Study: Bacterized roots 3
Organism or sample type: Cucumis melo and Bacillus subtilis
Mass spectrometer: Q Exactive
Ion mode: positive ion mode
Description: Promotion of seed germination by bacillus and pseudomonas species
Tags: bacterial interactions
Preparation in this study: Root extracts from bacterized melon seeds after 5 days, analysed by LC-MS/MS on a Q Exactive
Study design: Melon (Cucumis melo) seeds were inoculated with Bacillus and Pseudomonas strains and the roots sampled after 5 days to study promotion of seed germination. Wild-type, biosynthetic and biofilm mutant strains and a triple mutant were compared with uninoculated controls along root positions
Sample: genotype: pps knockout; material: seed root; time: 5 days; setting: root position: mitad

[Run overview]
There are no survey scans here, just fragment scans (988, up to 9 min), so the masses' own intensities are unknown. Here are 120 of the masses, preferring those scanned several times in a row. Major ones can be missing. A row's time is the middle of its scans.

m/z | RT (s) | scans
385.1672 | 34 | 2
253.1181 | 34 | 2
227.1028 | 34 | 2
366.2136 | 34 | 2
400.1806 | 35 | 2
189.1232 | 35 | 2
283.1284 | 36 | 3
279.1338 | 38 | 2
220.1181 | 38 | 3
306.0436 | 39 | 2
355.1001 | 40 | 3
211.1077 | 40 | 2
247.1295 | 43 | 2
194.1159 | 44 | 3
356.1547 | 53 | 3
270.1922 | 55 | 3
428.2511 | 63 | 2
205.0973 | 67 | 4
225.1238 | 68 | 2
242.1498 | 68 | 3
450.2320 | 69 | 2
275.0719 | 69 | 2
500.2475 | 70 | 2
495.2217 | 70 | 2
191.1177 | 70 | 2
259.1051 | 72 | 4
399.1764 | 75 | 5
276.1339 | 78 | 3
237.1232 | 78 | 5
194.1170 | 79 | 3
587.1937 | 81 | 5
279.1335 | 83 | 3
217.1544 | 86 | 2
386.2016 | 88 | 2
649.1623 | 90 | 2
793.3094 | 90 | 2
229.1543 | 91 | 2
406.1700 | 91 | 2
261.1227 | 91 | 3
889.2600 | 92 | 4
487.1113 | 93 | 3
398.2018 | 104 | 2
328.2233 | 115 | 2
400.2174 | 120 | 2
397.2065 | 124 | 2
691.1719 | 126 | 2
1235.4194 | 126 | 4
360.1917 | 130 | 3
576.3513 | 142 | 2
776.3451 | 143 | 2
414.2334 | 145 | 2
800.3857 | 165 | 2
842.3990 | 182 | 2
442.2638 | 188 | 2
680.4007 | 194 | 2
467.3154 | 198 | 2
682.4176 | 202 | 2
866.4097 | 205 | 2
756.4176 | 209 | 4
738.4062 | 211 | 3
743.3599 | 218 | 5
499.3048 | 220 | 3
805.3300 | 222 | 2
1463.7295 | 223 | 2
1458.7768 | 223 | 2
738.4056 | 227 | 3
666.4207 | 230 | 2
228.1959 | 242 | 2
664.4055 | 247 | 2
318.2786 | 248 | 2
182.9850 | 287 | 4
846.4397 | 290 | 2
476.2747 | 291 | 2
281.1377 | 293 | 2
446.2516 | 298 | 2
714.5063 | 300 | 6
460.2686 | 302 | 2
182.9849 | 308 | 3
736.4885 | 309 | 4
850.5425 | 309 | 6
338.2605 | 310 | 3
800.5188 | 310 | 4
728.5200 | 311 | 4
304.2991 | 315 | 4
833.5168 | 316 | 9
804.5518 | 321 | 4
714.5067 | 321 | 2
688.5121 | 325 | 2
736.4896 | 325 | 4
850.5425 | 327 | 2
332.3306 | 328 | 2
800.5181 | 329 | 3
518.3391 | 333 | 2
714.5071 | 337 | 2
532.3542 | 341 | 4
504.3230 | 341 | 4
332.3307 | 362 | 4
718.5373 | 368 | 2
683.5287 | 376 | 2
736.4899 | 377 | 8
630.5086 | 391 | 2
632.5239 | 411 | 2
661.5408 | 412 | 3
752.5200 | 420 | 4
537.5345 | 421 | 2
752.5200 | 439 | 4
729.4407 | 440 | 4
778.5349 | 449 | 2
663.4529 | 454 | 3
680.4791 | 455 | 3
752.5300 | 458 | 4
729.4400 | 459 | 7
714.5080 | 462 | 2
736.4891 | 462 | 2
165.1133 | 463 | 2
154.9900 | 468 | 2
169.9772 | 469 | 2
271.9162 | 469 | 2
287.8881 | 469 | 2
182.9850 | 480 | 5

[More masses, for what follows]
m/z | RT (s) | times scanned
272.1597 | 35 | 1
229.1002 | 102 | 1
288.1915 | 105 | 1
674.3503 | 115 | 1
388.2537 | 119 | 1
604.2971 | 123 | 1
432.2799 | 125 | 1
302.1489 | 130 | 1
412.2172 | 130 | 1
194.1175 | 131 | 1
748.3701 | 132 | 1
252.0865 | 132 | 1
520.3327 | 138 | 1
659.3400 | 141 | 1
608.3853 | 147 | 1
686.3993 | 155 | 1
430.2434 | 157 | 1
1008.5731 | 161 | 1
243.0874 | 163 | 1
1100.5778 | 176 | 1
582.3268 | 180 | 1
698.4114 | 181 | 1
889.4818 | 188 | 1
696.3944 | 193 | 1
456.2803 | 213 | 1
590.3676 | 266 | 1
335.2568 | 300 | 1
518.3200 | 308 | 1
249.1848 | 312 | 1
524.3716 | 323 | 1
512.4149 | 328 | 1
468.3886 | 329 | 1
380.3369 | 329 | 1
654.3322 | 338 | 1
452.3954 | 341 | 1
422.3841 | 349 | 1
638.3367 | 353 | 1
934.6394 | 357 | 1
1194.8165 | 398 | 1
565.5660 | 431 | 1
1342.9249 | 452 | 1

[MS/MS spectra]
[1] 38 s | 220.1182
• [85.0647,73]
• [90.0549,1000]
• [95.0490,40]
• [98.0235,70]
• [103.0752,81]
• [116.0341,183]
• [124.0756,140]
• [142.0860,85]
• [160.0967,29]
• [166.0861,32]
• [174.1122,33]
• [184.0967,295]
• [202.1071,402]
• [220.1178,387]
Level 2: pantothenic acid | C9H17NO5 | [M+H]+ | C(O)C(C)(C)C(O)C(=O)NCCC(=O)O.
Peak assignments: 220.1178 C9H18NO5+ precursor | 202.1071 C9H16NO4+ (H2O lost) | 184.0967 C9H14NO3+ (2 H2O lost) | 174.1122 C8H16NO3+ (CH2O2 lost) | 166.0861 C9H12NO2+ (3 H2O lost) | 160.0967 C7H14NO3+ from *CNC(=O)C(O)C(C)(C)CO | 142.0860 C7H12NO2+ (C2H6O3 lost) | 124.0756 C7H10NO+ | 116.0341 C4H6NO3+ from *C(=O)NCCC(=O)O | 103.0752 C5H11O2+ from *C(O)C(C)(C)CO | 98.0235 C4H4NO2+ | 95.0490 C6H7O+ | 90.0549 C3H8NO2+ | 85.0647 C5H9O+

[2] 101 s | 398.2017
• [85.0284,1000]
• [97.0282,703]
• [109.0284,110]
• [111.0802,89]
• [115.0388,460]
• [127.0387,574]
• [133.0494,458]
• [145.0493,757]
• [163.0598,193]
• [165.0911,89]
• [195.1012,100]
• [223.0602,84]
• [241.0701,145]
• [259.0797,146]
[M+NH4]+ of C16H28O10; a weak lead is C=C(C)CCOC1OC(COC2OCC(O)C(O)C2O)C(O)C(O)C1O or something close to it.
Candidates for C16H28O10 [M+NH4]+, with the chance of each: C=C(C)CCOC1OC(COC2OCC(O)C(O)C2O)C(O)C(O)C1O 8% | C=C(C)CCOC1OC(COC2OC(CO)C(O)C2O)C(O)C(O)C1O 5% | CCC=CCOC1OC(COC2OCC(O)C(O)C2O)C(O)C(O)C1O 5% | other 82%
Peak assignments: 195.1012 C11H15O3+ | 165.0911 C10H13O2+ | 163.0598 C6H11O5+ | 145.0493 C6H9O4+ | 133.0494 C5H9O4+ | 127.0387 C6H7O3+ | 115.0388 C5H7O3+ | 111.0802 C7H11O+ | 109.0284 C6H5O2+ | 97.0282 C5H5O2+ | 85.0284 C4H5O2+

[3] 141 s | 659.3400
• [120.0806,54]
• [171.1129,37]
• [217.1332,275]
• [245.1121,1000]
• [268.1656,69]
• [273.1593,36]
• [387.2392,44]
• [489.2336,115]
Likely CC(NC(=O)C(N)C(C)C)C(=O)N1CCCC1C(=O)NC(Cc1ccccc1)C(=O)N1CCCC1C(=O)NC(CCC(=O)O)C(=O)O or a close isomer (C32H46N6O9, [M+H]+). Class: Carboxylic acids and derivatives.
Peak assignments: 489.2336 C24H33N4O7+ | 387.2392 C21H31N4O3+ | 268.1656 C13H22N3O3+ | 245.1121 C10H17N2O5+ | 217.1332 C13H17N2O+ | 120.0806 C8H10N+

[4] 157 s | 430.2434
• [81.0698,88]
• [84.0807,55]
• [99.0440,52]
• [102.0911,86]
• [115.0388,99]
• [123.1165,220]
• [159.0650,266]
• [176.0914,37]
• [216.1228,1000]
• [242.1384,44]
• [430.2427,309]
Likely COC(=O)CCC(=O)OCCN1C(C)(C)CC(OC(=O)CCC(=O)OC)CC1(C)C (C21H35NO8, [M+H]+).
Candidates for C21H35NO8 [M+H]+, with the chance of each: COC(=O)CCC(=O)OCCN1C(C)(C)CC(OC(=O)CCC(=O)OC)CC1(C)C 78% | other 22%
Peak assignments: 430.2427 C21H36NO8+ precursor | 242.1384 C12H20NO4+ | 216.1228 C10H18NO4+ | 159.0650 C7H11O4+ from *CCOC(=O)CCC(=O)OC | 123.1165 C9H15+ | 115.0388 C5H7O3+ from *C(=O)CCC(=O)OC | 102.0911 C5H12NO+ | 99.0440 C5H7O2+ | 84.0807 C5H10N+ tetrahydropyridinium (piperidine type) | 81.0698 C6H9+

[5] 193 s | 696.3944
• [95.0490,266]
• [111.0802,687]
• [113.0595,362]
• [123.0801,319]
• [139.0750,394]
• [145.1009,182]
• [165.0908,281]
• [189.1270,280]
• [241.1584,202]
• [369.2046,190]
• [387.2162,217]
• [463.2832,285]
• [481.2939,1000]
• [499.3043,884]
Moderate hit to arvenin III, CC(C)(O)C=CC(=O)C(C)(O)C1C(O)CC2(C)C3CC=C4C(CC(OC5OC(CO)C(O)C(O)C5O)C(=O)C4(C)C)C3(C)C(=O)CC12C; C36H54O12 as [M+NH4]+. The formula is firmer than the structure.
Peak assignments: 499.3043 C30H43O6+ | 387.2162 C23H31O5+ | 369.2046 C23H29O4+ | 241.1584 C17H21O+ | 189.1270 C13H17O+ | 145.1009 C11H13+ | 139.0750 C8H11O2+ | 123.0801 C8H11O+ | 113.0595 C6H9O2+ | 111.0802 C7H11O+ | 95.0490 C6H7O+

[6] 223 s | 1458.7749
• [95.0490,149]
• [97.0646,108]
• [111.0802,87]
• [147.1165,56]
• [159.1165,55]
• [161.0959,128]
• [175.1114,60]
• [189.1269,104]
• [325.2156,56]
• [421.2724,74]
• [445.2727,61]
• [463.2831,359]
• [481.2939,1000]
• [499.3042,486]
[2M+NH4]+ of C38H56O13; a weak lead is Cucurbitacin B 2-O-beta-D-glucoside, CC(=O)OC(C)(C)C=CC(=O)C(C)(O)C1C(O)CC2(C)C3CC=C4C(CC(OC5OC(CO)C(O)C(O)C5O)C(=O)C4(C)C)C3(C)C(=O)CC12C or something close to it. This ion alone may not settle the call.
Peak assignments: 499.3042 C30H43O6+ | 481.2939 C30H41O5+ | 463.2831 C30H39O4+ | 445.2727 C30H37O3+ | 421.2724 C28H37O3+ | 325.2156 C22H29O2+ | 189.1269 C13H17O+ | 175.1114 C12H15O+ | 161.0959 C11H13O+ | 159.1165 C12H15+ | 147.1165 C11H15+ | 111.0802 C7H11O+ | 97.0646 C6H9O+ | 95.0490 C6H7O+

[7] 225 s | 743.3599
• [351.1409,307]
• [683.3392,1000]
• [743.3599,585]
Likely Cucurbitacin B 2-O-beta-D-glucoside, CC(=O)OC(C)(C)C=CC(=O)C(C)(O)C1C(O)CC2(C)C3CC=C4C(CC(OC5OC(CO)C(O)C(O)C5O)C(=O)C4(C)C)C3(C)C(=O)CC12C or a close isomer (C38H56O13, [M+Na]+). Class: Steroids and steroid derivatives.
Candidates for C38H56O13 [M+Na]+, with the chance of each: Cucurbitacin B 2-O-beta-D-glucoside, CC(=O)OC(C)(C)C=CC(=O)C(C)(O)C1C(O)CC2(C)C3CC=C4C(CC(OC5OC(CO)C(O)C(O)C5O)C(=O)C4(C)C)C3(C)C(=O)CC12C 49% | CC(=O)OC(C)(C)C=CC(=O)C(C)(O)C1C(OC2OC(CO)C(O)C(O)C2O)CC2(C)C3CC=C4C(CC(O)C(=O)C4(C)C)C3(C)C(=O)CC12C 5% | CC(=O)OC(C)(C)C=CC(=O)C(C)(O)C1C(O)CC2(C)C3CC=C4C(CC5OC6OC(CO)C(O)C(O)C6OC5(O)C4(C)C)C3(C)C(=O)CC12C 5% | other 41%
Peak assignments: 743.3599 C38H56NaO13+ precursor | 683.3392 C36H52NaO11+ (C2H4O2 lost) | 351.1409 C16H24NaO7+

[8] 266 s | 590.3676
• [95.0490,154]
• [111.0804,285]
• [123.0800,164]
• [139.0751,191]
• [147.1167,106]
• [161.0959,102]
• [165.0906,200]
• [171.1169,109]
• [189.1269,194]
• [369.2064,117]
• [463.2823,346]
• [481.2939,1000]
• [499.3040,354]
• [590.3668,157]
[M+NH4]+ of C33H48O8; best candidate, uncertain: CCC(=O)OC(C)(C)C=CC(=O)C(C)(O)C1C(O)CC2(C)C3CC=C4C(CC(O)C(=O)C4(C)C)C3(C)C(=O)CC12C.
Candidates for C33H48O8 [M+NH4]+, with the chance of each: CCC(=O)OC(C)(C)C=CC(=O)C(C)(O)C1C(O)CC2(C)C3CC=C4C(CC(O)C(=O)C4(C)C)C3(C)C(=O)CC12C 62% | other 38%
Peak assignments: 590.3668 C33H52NO8+ precursor | 499.3040 C30H43O6+ (C3H9NO2 lost) | 481.2939 C30H41O5+ | 463.2823 C30H39O4+ | 369.2064 C23H29O4+ | 189.1269 C13H17O+ | 171.1169 C13H15+ | 165.0906 C10H13O2+ | 161.0959 C11H13O+ | 147.1167 C11H15+ | 139.0751 C8H11O2+ | 123.0800 C8H11O+ | 111.0804 C7H11O+ | 95.0490 C6H7O+

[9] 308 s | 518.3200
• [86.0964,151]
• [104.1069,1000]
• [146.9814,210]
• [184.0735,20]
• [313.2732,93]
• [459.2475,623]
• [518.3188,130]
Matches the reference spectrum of LPC 16:0: C24H50NO7P, ion [M+Na]+.
Peak assignments: 518.3188 C24H50NNaO7P+ precursor | 459.2475 C21H41NaO7P+ (C3H9N lost) | 313.2732 C19H37O3+ | 146.9814 C2H5NaO4P+ | 104.1069 C5H14NO+ | 86.0964 C5H12N+

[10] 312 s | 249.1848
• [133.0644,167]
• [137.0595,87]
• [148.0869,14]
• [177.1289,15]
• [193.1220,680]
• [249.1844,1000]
[M+H]+ of C16H24O2; best candidate, uncertain: 3',5'-Bis(tert-butyl)-4'-hydroxyacetophenone, CC(=O)c1cc(C(C)(C)C)c(O)c(C(C)(C)C)c1.
Candidates for C16H24O2 [M+H]+, with the chance of each: 3',5'-Bis(tert-butyl)-4'-hydroxyacetophenone, CC(=O)c1cc(C(C)(C)C)c(O)c(C(C)(C)C)c1 59% | 2,5-bis(3-methylbutyl)cyclohexa-2,5-diene-1,4-dione, CC(C)CCC1=CC(=O)C(CCC(C)C)=CC1=O 5% | 1-(3,5-dibutyl-4-hydroxyphenyl)ethanone, CCCCc1cc(C(C)=O)cc(CCCC)c1O 3% | other 33%
Peak assignments: 249.1844 C16H25O2+ precursor | 193.1220 C12H17O2+ (C4H8 lost) | 137.0595 C8H9O2+ | 133.0644 C9H9O+

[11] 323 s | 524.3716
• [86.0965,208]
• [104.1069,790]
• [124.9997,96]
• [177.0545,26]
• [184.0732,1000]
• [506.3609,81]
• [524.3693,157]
Level 3: LPC 18:0 | C26H54NO7P | [M+H]+.
Peak assignments: 524.3693 C26H55NO7P+ precursor | 506.3609 C26H53NO6P+ (H2O lost) | 184.0732 C5H15NO4P+ | 124.9997 C2H6O4P+ | 104.1069 C5H14NO+ | 86.0965 C5H12N+

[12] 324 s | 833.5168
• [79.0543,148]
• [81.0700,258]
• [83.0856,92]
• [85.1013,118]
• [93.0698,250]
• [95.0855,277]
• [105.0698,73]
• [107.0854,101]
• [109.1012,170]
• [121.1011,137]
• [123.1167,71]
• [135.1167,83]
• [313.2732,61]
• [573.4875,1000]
Tentatively the lipid PI 34:3 (C43H77O13P, [M+H]+).
Peak assignments: 573.4875 C37H65O4+ | 313.2732 C19H37O3+ | 135.1167 C10H15+ | 123.1167 C9H15+ | 121.1011 C9H13+ | 109.1012 C8H13+ | 107.0854 C8H11+ | 105.0698 C8H9+ | 95.0855 C7H11+ | 93.0698 C7H9+ | 85.1013 C6H13+ | 83.0856 C6H11+ | 81.0700 C6H9+ | 79.0543 C6H7+

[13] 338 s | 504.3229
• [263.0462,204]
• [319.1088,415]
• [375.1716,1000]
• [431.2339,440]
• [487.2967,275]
[M+NH4]+ of C29H43O4P; best candidate, uncertain: CC(C)(C)c1cc2c(c(C(C)(C)C)c1)OP(=O)(O)Oc1c(cc(C(C)(C)C)cc1C(C)(C)C)C2.
Candidates for C29H43O4P [M+NH4]+, with the chance of each: CC(C)(C)c1cc2c(c(C(C)(C)C)c1)OP(=O)(O)Oc1c(cc(C(C)(C)C)cc1C(C)(C)C)C2 63% | other 37%
Peak assignments: 487.2967 C29H44O4P+ (NH3 lost) | 431.2339 C25H36O4P+ (C4H11N lost) | 375.1716 C21H28O4P+ | 319.1088 C17H20O4P+ | 263.0462 C13H12O4P+

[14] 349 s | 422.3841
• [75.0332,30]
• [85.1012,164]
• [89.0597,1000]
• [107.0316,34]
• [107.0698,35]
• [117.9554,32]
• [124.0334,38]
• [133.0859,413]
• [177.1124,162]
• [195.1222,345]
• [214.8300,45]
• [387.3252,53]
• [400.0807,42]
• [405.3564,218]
[M+NH4]+ of C23H48O5; a weak lead is 2-[2-[2-(2-pentadecoxyethoxy)ethoxy]ethoxy]ethanol, CCCCCCCCCCCCCCCOCCOCCOCCOCCO or something close to it.
Peak assignments: 405.3564 C23H49O5+ (NH3 lost) | 195.1222 C8H19O5+ | 85.1012 C6H13+

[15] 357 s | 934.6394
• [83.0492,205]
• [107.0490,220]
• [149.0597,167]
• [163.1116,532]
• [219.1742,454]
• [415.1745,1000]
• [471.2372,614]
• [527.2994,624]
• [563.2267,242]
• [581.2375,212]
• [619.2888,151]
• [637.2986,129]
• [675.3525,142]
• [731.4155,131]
Likely CC(C)(C)c1cc(CCC(=O)OCC(CO)(COC(=O)CCc2cc(C(C)(C)C)c(O)c(C(C)(C)C)c2)COC(=O)CCc2cc(C(C)(C)C)c(O)c(C(C)(C)C)c2)cc(C(C)(C)C)c1O (C56H84O10, [M+NH4]+).
Candidates for C56H84O10 [M+NH4]+, with the chance of each: CC(C)(C)c1cc(CCC(=O)OCC(CO)(COC(=O)CCc2cc(C(C)(C)C)c(O)c(C(C)(C)C)c2)COC(=O)CCc2cc(C(C)(C)C)c(O)c(C(C)(C)C)c2)cc(C(C)(C)C)c1O 75% | other 25%
Peak assignments: 637.2986 C36H45O10+ | 581.2375 C32H37O10+ | 527.2994 C31H43O7+ | 471.2372 C27H35O7+ | 415.1745 C23H27O7+ | 219.1742 C15H23O+ from *Cc1cc(C(C)(C)C)c(O)c(C(C)(C)C)c1 | 163.1116 C11H15O+ | 149.0597 C9H9O2+ | 107.0490 C7H7O+ hydroxybenzyl | 83.0492 C5H7O+

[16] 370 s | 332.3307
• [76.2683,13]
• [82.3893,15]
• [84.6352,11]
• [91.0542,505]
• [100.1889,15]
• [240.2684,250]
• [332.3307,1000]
[M]+ of C23H42N: Benzyl-dimethyl-tetradecylammonium, CCCCCCCCCCCCCC[N+](C)(C)Cc1ccccc1, or an isomer much like it. Class: Benzene and substituted derivatives.
Peak assignments: 332.3307 C23H42N+ precursor | 240.2684 C16H34N+ (C7H8 lost) | 91.0542 C7H7+

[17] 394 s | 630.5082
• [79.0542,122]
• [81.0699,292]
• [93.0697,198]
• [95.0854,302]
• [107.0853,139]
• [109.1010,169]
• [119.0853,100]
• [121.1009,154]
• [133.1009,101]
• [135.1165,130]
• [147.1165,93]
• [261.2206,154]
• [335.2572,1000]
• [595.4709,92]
diacylglycerol; DG 18:3_18:3; C39H64O5; [M+NH4]+.
Peak assignments: 595.4709 C39H63O4+ (H2O + NH3 lost) | 335.2572 C21H35O3+ | 261.2206 C18H29O+ | 147.1165 C11H15+ | 135.1165 C10H15+ | 133.1009 C10H13+ | 121.1009 C9H13+ | 119.0853 C9H11+ | 109.1010 C8H13+ | 107.0853 C8H11+ | 95.0854 C7H11+ | 93.0697 C7H9+ | 81.0699 C6H9+ | 79.0542 C6H7+

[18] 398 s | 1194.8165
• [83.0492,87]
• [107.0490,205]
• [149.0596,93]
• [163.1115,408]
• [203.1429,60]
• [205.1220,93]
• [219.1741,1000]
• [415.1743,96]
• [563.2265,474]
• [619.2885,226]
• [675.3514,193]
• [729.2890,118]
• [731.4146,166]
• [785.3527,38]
Likely Antioxidant 1010, CC(C)(C)c1cc(CCC(=O)OCC(COC(=O)CCc2cc(C(C)(C)C)c(O)c(C(C)(C)C)c2)(COC(=O)CCc2cc(C(C)(C)C)c(O)c(C(C)(C)C)c2)COC(=O)CCc2cc(C(C)(C)C)c(O)c(C(C)(C)C)c2)cc(C(C)(C)C)c1O (C73H108O12, [M+NH4]+).
Candidates for C73H108O12 [M+NH4]+, with the chance of each: Antioxidant 1010, CC(C)(C)c1cc(CCC(=O)OCC(COC(=O)CCc2cc(C(C)(C)C)c(O)c(C(C)(C)C)c2)(COC(=O)CCc2cc(C(C)(C)C)c(O)c(C(C)(C)C)c2)COC(=O)CCc2cc(C(C)(C)C)c(O)c(C(C)(C)C)c2)cc(C(C)(C)C)c1O 85% | other 15%
Peak assignments: 731.4146 C44H59O9+ | 729.2890 C41H45O12+ | 675.3514 C40H51O9+ | 415.1743 C23H27O7+ | 219.1741 C15H23O+ from *Cc1cc(C(C)(C)C)c(O)c(C(C)(C)C)c1 | 205.1220 C13H17O2+ | 203.1429 C14H19O+ | 163.1115 C11H15O+ | 149.0596 C9H9O2+ | 107.0490 C7H7O+ hydroxybenzyl | 83.0492 C5H7O+

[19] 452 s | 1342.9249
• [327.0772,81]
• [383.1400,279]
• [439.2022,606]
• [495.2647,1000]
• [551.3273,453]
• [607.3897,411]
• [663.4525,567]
[2M+NH4]+ of C42H63O4P; best candidate, uncertain: Tris(2,4-di-tert-butylphenyl)phosphate, CC(C)(C)c1ccc(OP(=O)(Oc2ccc(C(C)(C)C)cc2C(C)(C)C)Oc2ccc(C(C)(C)C)cc2C(C)(C)C)c(C(C)(C)C)c1. This ion alone may not settle the call.
Peak assignments: 383.1400 C22H24O4P+ | 327.0772 C18H16O4P+

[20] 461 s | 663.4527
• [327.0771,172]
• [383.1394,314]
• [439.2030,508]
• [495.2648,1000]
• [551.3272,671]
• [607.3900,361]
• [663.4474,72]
Appears at about the same time as scan 19, and together they fit one molecule, C42H63O4P, as [2M+NH4]+ there and [M+H]+ here. [M+H]+, C42H63O4P, O(c1ccc(C(C)(C)C)cc1C(C)(C)C)P(=O)(Oc1ccc(C(C)(C)C)cc1C(C)(C)C)Oc1ccc(C(C)(C)C)cc1C(C)(C)C, Tris(2,4-di-tert-butylphenyl)phosphate [level 2].
Peak assignments: 663.4474 C42H64O4P+ precursor | 607.3900 C38H56O4P+ (C4H8 lost) | 551.3272 C34H48O4P+ | 495.2648 C30H40O4P+ | 439.2030 C26H32O4P+ | 383.1394 C22H24O4P+

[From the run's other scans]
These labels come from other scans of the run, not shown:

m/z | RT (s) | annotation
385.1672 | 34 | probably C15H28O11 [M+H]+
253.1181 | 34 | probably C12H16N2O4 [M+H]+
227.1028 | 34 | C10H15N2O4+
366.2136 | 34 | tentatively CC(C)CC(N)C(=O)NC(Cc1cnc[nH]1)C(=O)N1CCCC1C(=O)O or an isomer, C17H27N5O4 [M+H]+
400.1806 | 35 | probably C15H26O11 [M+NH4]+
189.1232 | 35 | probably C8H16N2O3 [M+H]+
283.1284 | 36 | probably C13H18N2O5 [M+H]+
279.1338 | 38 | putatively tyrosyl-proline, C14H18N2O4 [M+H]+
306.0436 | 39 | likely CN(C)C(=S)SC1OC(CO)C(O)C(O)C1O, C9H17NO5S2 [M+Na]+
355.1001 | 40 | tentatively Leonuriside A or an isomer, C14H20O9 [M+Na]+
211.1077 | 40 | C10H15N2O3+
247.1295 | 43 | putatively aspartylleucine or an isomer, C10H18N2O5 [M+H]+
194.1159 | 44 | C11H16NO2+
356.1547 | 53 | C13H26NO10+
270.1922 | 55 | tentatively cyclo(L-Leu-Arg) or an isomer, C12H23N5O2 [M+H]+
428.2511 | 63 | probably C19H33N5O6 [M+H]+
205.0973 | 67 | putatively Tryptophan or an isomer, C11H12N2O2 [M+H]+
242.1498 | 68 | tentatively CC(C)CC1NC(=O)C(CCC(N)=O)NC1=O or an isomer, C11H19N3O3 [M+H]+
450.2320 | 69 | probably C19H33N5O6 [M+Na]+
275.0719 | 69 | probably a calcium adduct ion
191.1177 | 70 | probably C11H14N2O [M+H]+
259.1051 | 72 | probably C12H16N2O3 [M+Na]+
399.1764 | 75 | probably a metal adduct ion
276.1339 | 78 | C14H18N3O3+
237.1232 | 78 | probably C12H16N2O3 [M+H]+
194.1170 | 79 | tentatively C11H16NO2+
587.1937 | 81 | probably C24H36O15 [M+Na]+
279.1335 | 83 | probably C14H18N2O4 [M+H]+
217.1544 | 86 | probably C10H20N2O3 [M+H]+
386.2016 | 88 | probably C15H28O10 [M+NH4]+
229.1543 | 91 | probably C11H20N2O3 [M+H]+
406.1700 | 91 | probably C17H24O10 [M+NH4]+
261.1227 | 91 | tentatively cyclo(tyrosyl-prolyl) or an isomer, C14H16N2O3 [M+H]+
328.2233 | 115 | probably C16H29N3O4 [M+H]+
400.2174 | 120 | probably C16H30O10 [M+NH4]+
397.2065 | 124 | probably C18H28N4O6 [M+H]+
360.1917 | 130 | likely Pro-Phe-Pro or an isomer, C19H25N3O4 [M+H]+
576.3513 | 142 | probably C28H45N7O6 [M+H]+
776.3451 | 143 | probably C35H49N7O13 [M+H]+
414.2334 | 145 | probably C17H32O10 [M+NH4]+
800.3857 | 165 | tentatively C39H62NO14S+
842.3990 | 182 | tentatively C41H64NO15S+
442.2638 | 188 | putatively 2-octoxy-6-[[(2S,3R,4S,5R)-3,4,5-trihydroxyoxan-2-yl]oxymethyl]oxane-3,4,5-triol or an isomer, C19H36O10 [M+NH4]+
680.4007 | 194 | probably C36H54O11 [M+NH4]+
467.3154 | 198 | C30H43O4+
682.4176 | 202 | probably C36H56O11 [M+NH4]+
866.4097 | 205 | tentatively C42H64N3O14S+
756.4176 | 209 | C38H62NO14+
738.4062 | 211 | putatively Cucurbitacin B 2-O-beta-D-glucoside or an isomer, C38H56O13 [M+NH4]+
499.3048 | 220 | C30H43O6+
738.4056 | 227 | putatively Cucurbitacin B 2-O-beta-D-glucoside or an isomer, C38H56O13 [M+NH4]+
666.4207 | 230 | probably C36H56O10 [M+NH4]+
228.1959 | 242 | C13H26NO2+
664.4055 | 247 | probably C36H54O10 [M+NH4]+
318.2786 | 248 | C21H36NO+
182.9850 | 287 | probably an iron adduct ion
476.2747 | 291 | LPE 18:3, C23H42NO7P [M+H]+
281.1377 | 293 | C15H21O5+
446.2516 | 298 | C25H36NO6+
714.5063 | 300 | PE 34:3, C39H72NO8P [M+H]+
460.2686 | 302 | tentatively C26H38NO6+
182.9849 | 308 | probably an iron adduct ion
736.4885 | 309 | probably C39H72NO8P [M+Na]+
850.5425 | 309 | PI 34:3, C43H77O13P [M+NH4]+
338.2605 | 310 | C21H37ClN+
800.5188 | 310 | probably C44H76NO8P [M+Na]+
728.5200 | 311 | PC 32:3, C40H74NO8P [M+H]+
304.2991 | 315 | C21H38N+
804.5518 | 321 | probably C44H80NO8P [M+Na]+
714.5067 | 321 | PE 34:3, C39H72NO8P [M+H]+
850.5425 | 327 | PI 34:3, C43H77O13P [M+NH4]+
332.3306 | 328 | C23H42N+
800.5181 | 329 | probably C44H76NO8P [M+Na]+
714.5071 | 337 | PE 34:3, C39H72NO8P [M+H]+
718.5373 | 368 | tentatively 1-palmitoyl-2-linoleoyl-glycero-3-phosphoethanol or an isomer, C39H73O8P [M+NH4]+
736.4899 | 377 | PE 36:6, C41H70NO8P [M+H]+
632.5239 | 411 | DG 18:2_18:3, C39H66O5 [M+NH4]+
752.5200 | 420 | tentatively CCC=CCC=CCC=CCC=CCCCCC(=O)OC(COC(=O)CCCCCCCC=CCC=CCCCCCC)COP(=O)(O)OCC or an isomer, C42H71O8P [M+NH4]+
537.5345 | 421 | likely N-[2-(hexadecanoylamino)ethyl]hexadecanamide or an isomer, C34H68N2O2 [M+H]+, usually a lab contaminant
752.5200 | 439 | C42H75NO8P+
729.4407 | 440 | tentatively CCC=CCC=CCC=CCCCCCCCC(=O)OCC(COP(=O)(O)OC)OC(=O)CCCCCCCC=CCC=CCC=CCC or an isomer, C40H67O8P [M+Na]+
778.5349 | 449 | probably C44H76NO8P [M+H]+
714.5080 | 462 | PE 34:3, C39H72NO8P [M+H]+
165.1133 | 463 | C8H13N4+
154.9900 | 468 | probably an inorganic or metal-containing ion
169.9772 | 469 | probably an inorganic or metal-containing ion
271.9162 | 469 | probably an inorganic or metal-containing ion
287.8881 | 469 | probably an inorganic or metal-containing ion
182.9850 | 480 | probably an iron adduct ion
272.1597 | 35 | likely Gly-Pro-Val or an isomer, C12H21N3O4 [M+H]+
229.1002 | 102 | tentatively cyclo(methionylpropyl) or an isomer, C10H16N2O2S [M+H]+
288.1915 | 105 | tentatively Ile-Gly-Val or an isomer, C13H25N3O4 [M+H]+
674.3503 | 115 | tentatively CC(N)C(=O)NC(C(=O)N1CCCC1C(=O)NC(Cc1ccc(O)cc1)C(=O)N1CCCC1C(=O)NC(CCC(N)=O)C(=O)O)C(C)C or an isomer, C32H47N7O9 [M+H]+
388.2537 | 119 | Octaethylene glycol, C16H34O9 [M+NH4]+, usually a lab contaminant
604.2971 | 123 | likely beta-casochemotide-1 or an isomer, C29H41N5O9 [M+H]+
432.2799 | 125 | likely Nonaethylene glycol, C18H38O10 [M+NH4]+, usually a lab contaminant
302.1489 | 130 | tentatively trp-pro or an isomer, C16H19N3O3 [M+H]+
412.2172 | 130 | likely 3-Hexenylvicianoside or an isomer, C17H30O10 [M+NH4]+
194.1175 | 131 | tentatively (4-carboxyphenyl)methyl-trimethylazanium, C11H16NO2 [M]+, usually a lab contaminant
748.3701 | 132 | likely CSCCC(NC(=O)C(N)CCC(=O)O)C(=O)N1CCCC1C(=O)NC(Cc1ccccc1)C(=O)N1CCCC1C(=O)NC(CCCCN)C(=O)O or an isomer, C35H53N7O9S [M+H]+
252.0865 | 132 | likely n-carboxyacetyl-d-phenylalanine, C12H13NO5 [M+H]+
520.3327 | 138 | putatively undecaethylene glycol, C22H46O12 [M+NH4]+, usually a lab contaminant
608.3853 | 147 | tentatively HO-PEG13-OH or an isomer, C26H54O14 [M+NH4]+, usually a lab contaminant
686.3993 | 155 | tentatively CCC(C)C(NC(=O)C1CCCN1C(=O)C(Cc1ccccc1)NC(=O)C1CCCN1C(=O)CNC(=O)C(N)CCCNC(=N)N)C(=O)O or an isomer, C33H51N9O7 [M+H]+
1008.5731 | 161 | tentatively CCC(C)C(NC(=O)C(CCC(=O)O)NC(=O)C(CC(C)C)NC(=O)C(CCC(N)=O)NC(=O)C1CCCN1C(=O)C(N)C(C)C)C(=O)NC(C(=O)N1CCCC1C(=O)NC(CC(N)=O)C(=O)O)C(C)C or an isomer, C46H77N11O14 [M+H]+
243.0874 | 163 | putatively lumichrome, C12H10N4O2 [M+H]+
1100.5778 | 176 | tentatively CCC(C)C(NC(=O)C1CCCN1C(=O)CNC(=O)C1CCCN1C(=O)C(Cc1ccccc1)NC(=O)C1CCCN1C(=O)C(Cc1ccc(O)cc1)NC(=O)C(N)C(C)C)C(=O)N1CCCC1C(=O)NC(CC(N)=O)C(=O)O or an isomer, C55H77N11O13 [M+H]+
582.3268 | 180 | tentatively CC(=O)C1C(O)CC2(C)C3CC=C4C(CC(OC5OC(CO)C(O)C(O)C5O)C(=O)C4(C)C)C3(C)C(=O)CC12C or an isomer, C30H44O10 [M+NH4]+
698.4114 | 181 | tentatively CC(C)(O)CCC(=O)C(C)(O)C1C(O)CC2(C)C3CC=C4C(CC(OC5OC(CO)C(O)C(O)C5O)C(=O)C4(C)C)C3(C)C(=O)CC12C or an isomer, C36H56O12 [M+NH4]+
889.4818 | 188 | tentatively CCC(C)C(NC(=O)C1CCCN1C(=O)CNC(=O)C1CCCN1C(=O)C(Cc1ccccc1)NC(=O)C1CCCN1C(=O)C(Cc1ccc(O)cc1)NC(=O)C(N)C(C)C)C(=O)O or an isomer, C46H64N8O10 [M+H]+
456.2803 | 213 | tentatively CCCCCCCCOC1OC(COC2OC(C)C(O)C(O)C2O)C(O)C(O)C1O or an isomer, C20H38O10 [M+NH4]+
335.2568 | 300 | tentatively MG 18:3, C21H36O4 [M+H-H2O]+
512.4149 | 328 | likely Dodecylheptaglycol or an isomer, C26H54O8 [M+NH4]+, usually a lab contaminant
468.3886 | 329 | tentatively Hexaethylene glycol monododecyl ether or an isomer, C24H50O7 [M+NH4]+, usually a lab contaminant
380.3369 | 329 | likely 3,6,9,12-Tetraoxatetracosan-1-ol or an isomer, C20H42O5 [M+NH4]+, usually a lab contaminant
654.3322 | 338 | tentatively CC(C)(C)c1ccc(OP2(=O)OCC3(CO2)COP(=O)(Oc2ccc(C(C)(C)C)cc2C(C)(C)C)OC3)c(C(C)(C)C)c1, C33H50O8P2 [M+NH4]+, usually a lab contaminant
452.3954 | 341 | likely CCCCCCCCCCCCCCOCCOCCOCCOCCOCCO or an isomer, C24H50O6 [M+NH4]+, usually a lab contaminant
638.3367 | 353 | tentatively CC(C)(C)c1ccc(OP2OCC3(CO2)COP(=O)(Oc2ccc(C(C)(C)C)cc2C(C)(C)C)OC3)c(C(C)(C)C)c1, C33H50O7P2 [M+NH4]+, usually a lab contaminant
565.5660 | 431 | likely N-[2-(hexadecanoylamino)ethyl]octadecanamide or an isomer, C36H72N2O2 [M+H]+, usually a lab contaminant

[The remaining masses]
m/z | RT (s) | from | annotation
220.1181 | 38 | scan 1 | putatively pantothenic acid, C9H17NO5 [M+H]+
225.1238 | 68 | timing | probably [M+H-NH3]+ of the molecule that gives 242.1498 (tentatively CC(C)CC1NC(=O)C(CCC(N)=O)NC1=O or an isomer)
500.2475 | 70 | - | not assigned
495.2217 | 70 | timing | probably [2M+Na]+ of the molecule that gives 259.1051 (C12H16N2O3)
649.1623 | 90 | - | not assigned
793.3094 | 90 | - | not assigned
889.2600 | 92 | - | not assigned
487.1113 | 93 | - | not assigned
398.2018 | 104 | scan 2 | tentatively C=C(C)CCOC1OC(COC2OCC(O)C(O)C2O)C(O)C(O)C1O or an isomer, C16H28O10 [M+NH4]+
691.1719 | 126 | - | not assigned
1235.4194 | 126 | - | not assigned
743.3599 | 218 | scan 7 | likely Cucurbitacin B 2-O-beta-D-glucoside or an isomer, C38H56O13 [M+Na]+
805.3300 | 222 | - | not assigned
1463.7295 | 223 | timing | probably [2M+Na]+ of the molecule that gives 738.4056 (putatively Cucurbitacin B 2-O-beta-D-glucoside or an isomer)
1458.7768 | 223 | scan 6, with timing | probably [2M+NH4]+ of the molecule that gives 738.4056 (putatively Cucurbitacin B 2-O-beta-D-glucoside or an isomer)
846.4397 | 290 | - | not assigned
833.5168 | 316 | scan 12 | tentatively PI 34:3, C43H77O13P [M+H]+
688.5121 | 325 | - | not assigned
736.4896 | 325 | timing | probably [M+Na]+ of the molecule that gives 714.5067 (PE 34:3)
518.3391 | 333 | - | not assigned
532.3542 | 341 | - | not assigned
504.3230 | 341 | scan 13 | tentatively CC(C)(C)c1cc2c(c(C(C)(C)C)c1)OP(=O)(O)Oc1c(cc(C(C)(C)C)cc1C(C)(C)C)C2, C29H43O4P [M+NH4]+, usually a lab contaminant
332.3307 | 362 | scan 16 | Benzyl-dimethyl-tetradecylammonium or an isomer, C23H42N [M]+, usually a lab contaminant
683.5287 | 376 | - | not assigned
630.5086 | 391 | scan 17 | DG 18:3_18:3, C39H64O5 [M+NH4]+
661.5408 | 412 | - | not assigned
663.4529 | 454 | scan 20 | putatively Tris(2,4-di-tert-butylphenyl)phosphate, C42H63O4P [M+H]+, usually a lab contaminant
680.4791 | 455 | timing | probably [M+NH4]+ of the molecule that gives 663.4529 (putatively Tris(2,4-di-tert-butylphenyl)phosphate), usually a lab contaminant
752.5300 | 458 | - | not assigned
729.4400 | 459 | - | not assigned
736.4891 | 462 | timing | probably [M+Na]+ of the molecule that gives 714.5080 (PE 34:3)
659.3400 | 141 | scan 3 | likely CC(NC(=O)C(N)C(C)C)C(=O)N1CCCC1C(=O)NC(Cc1ccccc1)C(=O)N1CCCC1C(=O)NC(CCC(=O)O)C(=O)O or an isomer, C32H46N6O9 [M+H]+
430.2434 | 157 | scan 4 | likely COC(=O)CCC(=O)OCCN1C(C)(C)CC(OC(=O)CCC(=O)OC)CC1(C)C, C21H35NO8 [M+H]+, usually a lab contaminant
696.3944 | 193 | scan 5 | tentatively arvenin III or an isomer, C36H54O12 [M+NH4]+
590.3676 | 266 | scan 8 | tentatively CCC(=O)OC(C)(C)C=CC(=O)C(C)(O)C1C(O)CC2(C)C3CC=C4C(CC(O)C(=O)C4(C)C)C3(C)C(=O)CC12C, C33H48O8 [M+NH4]+
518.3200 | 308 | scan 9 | putatively LPC 16:0, C24H50NO7P [M+Na]+
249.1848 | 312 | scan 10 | tentatively 3',5'-Bis(tert-butyl)-4'-hydroxyacetophenone, C16H24O2 [M+H]+, usually a lab contaminant
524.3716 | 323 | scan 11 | LPC 18:0, C26H54NO7P [M+H]+
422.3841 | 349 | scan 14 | tentatively 2-[2-[2-(2-pentadecoxyethoxy)ethoxy]ethoxy]ethanol or an isomer, C23H48O5 [M+NH4]+, usually a lab contaminant
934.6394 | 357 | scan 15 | likely CC(C)(C)c1cc(CCC(=O)OCC(CO)(COC(=O)CCc2cc(C(C)(C)C)c(O)c(C(C)(C)C)c2)COC(=O)CCc2cc(C(C)(C)C)c(O)c(C(C)(C)C)c2)cc(C(C)(C)C)c1O, C56H84O10 [M+NH4]+, usually a lab contaminant
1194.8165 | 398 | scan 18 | likely Antioxidant 1010, C73H108O12 [M+NH4]+, usually a lab contaminant
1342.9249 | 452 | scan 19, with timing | probably [2M+NH4]+ of the molecule that gives 663.4529 (putatively Tris(2,4-di-tert-butylphenyl)phosphate), usually a lab contaminant

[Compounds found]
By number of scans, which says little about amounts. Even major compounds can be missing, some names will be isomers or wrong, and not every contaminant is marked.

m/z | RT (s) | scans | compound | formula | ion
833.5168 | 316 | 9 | tentatively PI 34:3 | C43H77O13P | [M+H]+
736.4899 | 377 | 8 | PE 36:6 | C41H70NO8P | [M+H]+
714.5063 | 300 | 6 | PE 34:3 | C39H72NO8P | [M+H]+
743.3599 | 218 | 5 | likely Cucurbitacin B 2-O-beta-D-glucoside or an isomer | C38H56O13 | [M+Na]+
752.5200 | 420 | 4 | tentatively CCC=CCC=CCC=CCC=CCCCCC(=O)OC(COC(=O)CCCCCCCC=CCC=CCCCCCC)COP(=O)(O)OCC or an isomer | C42H71O8P | [M+NH4]+
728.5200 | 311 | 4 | PC 32:3 | C40H74NO8P | [M+H]+
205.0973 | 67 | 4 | putatively Tryptophan or an isomer | C11H12N2O2 | [M+H]+
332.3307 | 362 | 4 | Benzyl-dimethyl-tetradecylammonium or an isomer, usually a lab contaminant | C23H42N | [M]+
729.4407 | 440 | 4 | tentatively CCC=CCC=CCC=CCCCCCCCC(=O)OCC(COP(=O)(O)OC)OC(=O)CCCCCCCC=CCC=CCC=CCC or an isomer | C40H67O8P | [M+Na]+
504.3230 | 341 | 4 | tentatively CC(C)(C)c1cc2c(c(C(C)(C)C)c1)OP(=O)(O)Oc1c(cc(C(C)(C)C)cc1C(C)(C)C)C2, usually a lab contaminant | C29H43O4P | [M+NH4]+
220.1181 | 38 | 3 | putatively pantothenic acid | C9H17NO5 | [M+H]+
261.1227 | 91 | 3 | tentatively cyclo(tyrosyl-prolyl) or an isomer | C14H16N2O3 | [M+H]+
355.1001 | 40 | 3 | tentatively Leonuriside A or an isomer | C14H20O9 | [M+Na]+
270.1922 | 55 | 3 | tentatively cyclo(L-Leu-Arg) or an isomer | C12H23N5O2 | [M+H]+
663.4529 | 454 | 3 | putatively Tris(2,4-di-tert-butylphenyl)phosphate, usually a lab contaminant | C42H63O4P | [M+H]+
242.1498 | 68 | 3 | tentatively CC(C)CC1NC(=O)C(CCC(N)=O)NC1=O or an isomer | C11H19N3O3 | [M+H]+
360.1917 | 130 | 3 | likely Pro-Phe-Pro or an isomer | C19H25N3O4 | [M+H]+
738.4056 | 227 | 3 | putatively Cucurbitacin B 2-O-beta-D-glucoside or an isomer | C38H56O13 | [M+NH4]+
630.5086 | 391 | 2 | DG 18:3_18:3 | C39H64O5 | [M+NH4]+
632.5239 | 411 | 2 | DG 18:2_18:3 | C39H66O5 | [M+NH4]+
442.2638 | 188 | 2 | putatively 2-octoxy-6-[[(2S,3R,4S,5R)-3,4,5-trihydroxyoxan-2-yl]oxymethyl]oxane-3,4,5-triol or an isomer | C19H36O10 | [M+NH4]+
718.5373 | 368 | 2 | tentatively 1-palmitoyl-2-linoleoyl-glycero-3-phosphoethanol or an isomer | C39H73O8P | [M+NH4]+
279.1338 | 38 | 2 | putatively tyrosyl-proline | C14H18N2O4 | [M+H]+
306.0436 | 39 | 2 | likely CN(C)C(=S)SC1OC(CO)C(O)C(O)C1O | C9H17NO5S2 | [M+Na]+
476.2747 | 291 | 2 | LPE 18:3 | C23H42NO7P | [M+H]+
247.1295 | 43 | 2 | putatively aspartylleucine or an isomer | C10H18N2O5 | [M+H]+
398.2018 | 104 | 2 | tentatively C=C(C)CCOC1OC(COC2OCC(O)C(O)C2O)C(O)C(O)C1O or an isomer | C16H28O10 | [M+NH4]+
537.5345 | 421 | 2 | likely N-[2-(hexadecanoylamino)ethyl]hexadecanamide or an isomer, usually a lab contaminant | C34H68N2O2 | [M+H]+
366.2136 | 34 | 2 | tentatively CC(C)CC(N)C(=O)NC(Cc1cnc[nH]1)C(=O)N1CCCC1C(=O)O or an isomer | C17H27N5O4 | [M+H]+
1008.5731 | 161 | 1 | tentatively CCC(C)C(NC(=O)C(CCC(=O)O)NC(=O)C(CC(C)C)NC(=O)C(CCC(N)=O)NC(=O)C1CCCN1C(=O)C(N)C(C)C)C(=O)NC(C(=O)N1CCCC1C(=O)NC(CC(N)=O)C(=O)O)C(C)C or an isomer | C46H77N11O14 | [M+H]+
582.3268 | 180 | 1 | tentatively CC(=O)C1C(O)CC2(C)C3CC=C4C(CC(OC5OC(CO)C(O)C(O)C5O)C(=O)C4(C)C)C3(C)C(=O)CC12C or an isomer | C30H44O10 | [M+NH4]+
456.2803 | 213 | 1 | tentatively CCCCCCCCOC1OC(COC2OC(C)C(O)C(O)C2O)C(O)C(O)C1O or an isomer | C20H38O10 | [M+NH4]+
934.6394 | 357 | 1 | likely CC(C)(C)c1cc(CCC(=O)OCC(CO)(COC(=O)CCc2cc(C(C)(C)C)c(O)c(C(C)(C)C)c2)COC(=O)CCc2cc(C(C)(C)C)c(O)c(C(C)(C)C)c2)cc(C(C)(C)C)c1O, usually a lab contaminant | C56H84O10 | [M+NH4]+
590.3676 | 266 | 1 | tentatively CCC(=O)OC(C)(C)C=CC(=O)C(C)(O)C1C(O)CC2(C)C3CC=C4C(CC(O)C(=O)C4(C)C)C3(C)C(=O)CC12C | C33H48O8 | [M+NH4]+
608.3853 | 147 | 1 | tentatively HO-PEG13-OH or an isomer, usually a lab contaminant | C26H54O14 | [M+NH4]+
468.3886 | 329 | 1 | tentatively Hexaethylene glycol monododecyl ether or an isomer, usually a lab contaminant | C24H50O7 | [M+NH4]+
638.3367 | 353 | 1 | tentatively CC(C)(C)c1ccc(OP2OCC3(CO2)COP(=O)(Oc2ccc(C(C)(C)C)cc2C(C)(C)C)OC3)c(C(C)(C)C)c1, usually a lab contaminant | C33H50O7P2 | [M+NH4]+
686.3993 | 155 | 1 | tentatively CCC(C)C(NC(=O)C1CCCN1C(=O)C(Cc1ccccc1)NC(=O)C1CCCN1C(=O)CNC(=O)C(N)CCCNC(=N)N)C(=O)O or an isomer | C33H51N9O7 | [M+H]+
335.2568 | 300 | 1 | tentatively MG 18:3 | C21H36O4 | [M+H-H2O]+
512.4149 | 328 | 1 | likely Dodecylheptaglycol or an isomer, usually a lab contaminant | C26H54O8 | [M+NH4]+
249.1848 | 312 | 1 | tentatively 3',5'-Bis(tert-butyl)-4'-hydroxyacetophenone, usually a lab contaminant | C16H24O2 | [M+H]+
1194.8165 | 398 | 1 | likely Antioxidant 1010, usually a lab contaminant | C73H108O12 | [M+NH4]+
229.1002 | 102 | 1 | tentatively cyclo(methionylpropyl) or an isomer | C10H16N2O2S | [M+H]+
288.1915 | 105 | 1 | tentatively Ile-Gly-Val or an isomer | C13H25N3O4 | [M+H]+
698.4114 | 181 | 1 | tentatively CC(C)(O)CCC(=O)C(C)(O)C1C(O)CC2(C)C3CC=C4C(CC(OC5OC(CO)C(O)C(O)C5O)C(=O)C4(C)C)C3(C)C(=O)CC12C or an isomer | C36H56O12 | [M+NH4]+
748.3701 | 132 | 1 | likely CSCCC(NC(=O)C(N)CCC(=O)O)C(=O)N1CCCC1C(=O)NC(Cc1ccccc1)C(=O)N1CCCC1C(=O)NC(CCCCN)C(=O)O or an isomer | C35H53N7O9S | [M+H]+
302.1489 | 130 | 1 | tentatively trp-pro or an isomer | C16H19N3O3 | [M+H]+
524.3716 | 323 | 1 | LPC 18:0 | C26H54NO7P | [M+H]+
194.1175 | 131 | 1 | tentatively (4-carboxyphenyl)methyl-trimethylazanium, usually a lab contaminant | C11H16NO2 | [M]+
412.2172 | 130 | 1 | likely 3-Hexenylvicianoside or an isomer | C17H30O10 | [M+NH4]+
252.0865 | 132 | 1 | likely n-carboxyacetyl-d-phenylalanine | C12H13NO5 | [M+H]+
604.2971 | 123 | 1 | likely beta-casochemotide-1 or an isomer | C29H41N5O9 | [M+H]+
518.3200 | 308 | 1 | putatively LPC 16:0 | C24H50NO7P | [M+Na]+
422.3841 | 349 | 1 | tentatively 2-[2-[2-(2-pentadecoxyethoxy)ethoxy]ethoxy]ethanol or an isomer, usually a lab contaminant | C23H48O5 | [M+NH4]+
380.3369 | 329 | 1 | likely 3,6,9,12-Tetraoxatetracosan-1-ol or an isomer, usually a lab contaminant | C20H42O5 | [M+NH4]+
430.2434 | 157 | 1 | likely COC(=O)CCC(=O)OCCN1C(C)(C)CC(OC(=O)CCC(=O)OC)CC1(C)C, usually a lab contaminant | C21H35NO8 | [M+H]+
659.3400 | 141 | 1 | likely CC(NC(=O)C(N)C(C)C)C(=O)N1CCCC1C(=O)NC(Cc1ccccc1)C(=O)N1CCCC1C(=O)NC(CCC(=O)O)C(=O)O or an isomer | C32H46N6O9 | [M+H]+
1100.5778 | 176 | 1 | tentatively CCC(C)C(NC(=O)C1CCCN1C(=O)CNC(=O)C1CCCN1C(=O)C(Cc1ccccc1)NC(=O)C1CCCN1C(=O)C(Cc1ccc(O)cc1)NC(=O)C(N)C(C)C)C(=O)N1CCCC1C(=O)NC(CC(N)=O)C(=O)O or an isomer | C55H77N11O13 | [M+H]+
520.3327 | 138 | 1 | putatively undecaethylene glycol, usually a lab contaminant | C22H46O12 | [M+NH4]+
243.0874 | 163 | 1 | putatively lumichrome | C12H10N4O2 | [M+H]+
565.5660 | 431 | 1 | likely N-[2-(hexadecanoylamino)ethyl]octadecanamide or an isomer, usually a lab contaminant | C36H72N2O2 | [M+H]+
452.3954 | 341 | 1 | likely CCCCCCCCCCCCCCOCCOCCOCCOCCOCCO or an isomer, usually a lab contaminant | C24H50O6 | [M+NH4]+
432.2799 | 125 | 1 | likely Nonaethylene glycol, usually a lab contaminant | C18H38O10 | [M+NH4]+
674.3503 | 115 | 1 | tentatively CC(N)C(=O)NC(C(=O)N1CCCC1C(=O)NC(Cc1ccc(O)cc1)C(=O)N1CCCC1C(=O)NC(CCC(N)=O)C(=O)O)C(C)C or an isomer | C32H47N7O9 | [M+H]+
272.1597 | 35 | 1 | likely Gly-Pro-Val or an isomer | C12H21N3O4 | [M+H]+
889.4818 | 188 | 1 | tentatively CCC(C)C(NC(=O)C1CCCN1C(=O)CNC(=O)C1CCCN1C(=O)C(Cc1ccccc1)NC(=O)C1CCCN1C(=O)C(Cc1ccc(O)cc1)NC(=O)C(N)C(C)C)C(=O)O or an isomer | C46H64N8O10 | [M+H]+
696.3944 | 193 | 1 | tentatively arvenin III or an isomer | C36H54O12 | [M+NH4]+
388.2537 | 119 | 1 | Octaethylene glycol, usually a lab contaminant | C16H34O9 | [M+NH4]+
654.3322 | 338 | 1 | tentatively CC(C)(C)c1ccc(OP2(=O)OCC3(CO2)COP(=O)(Oc2ccc(C(C)(C)C)cc2C(C)(C)C)OC3)c(C(C)(C)C)c1, usually a lab contaminant | C33H50O8P2 | [M+NH4]+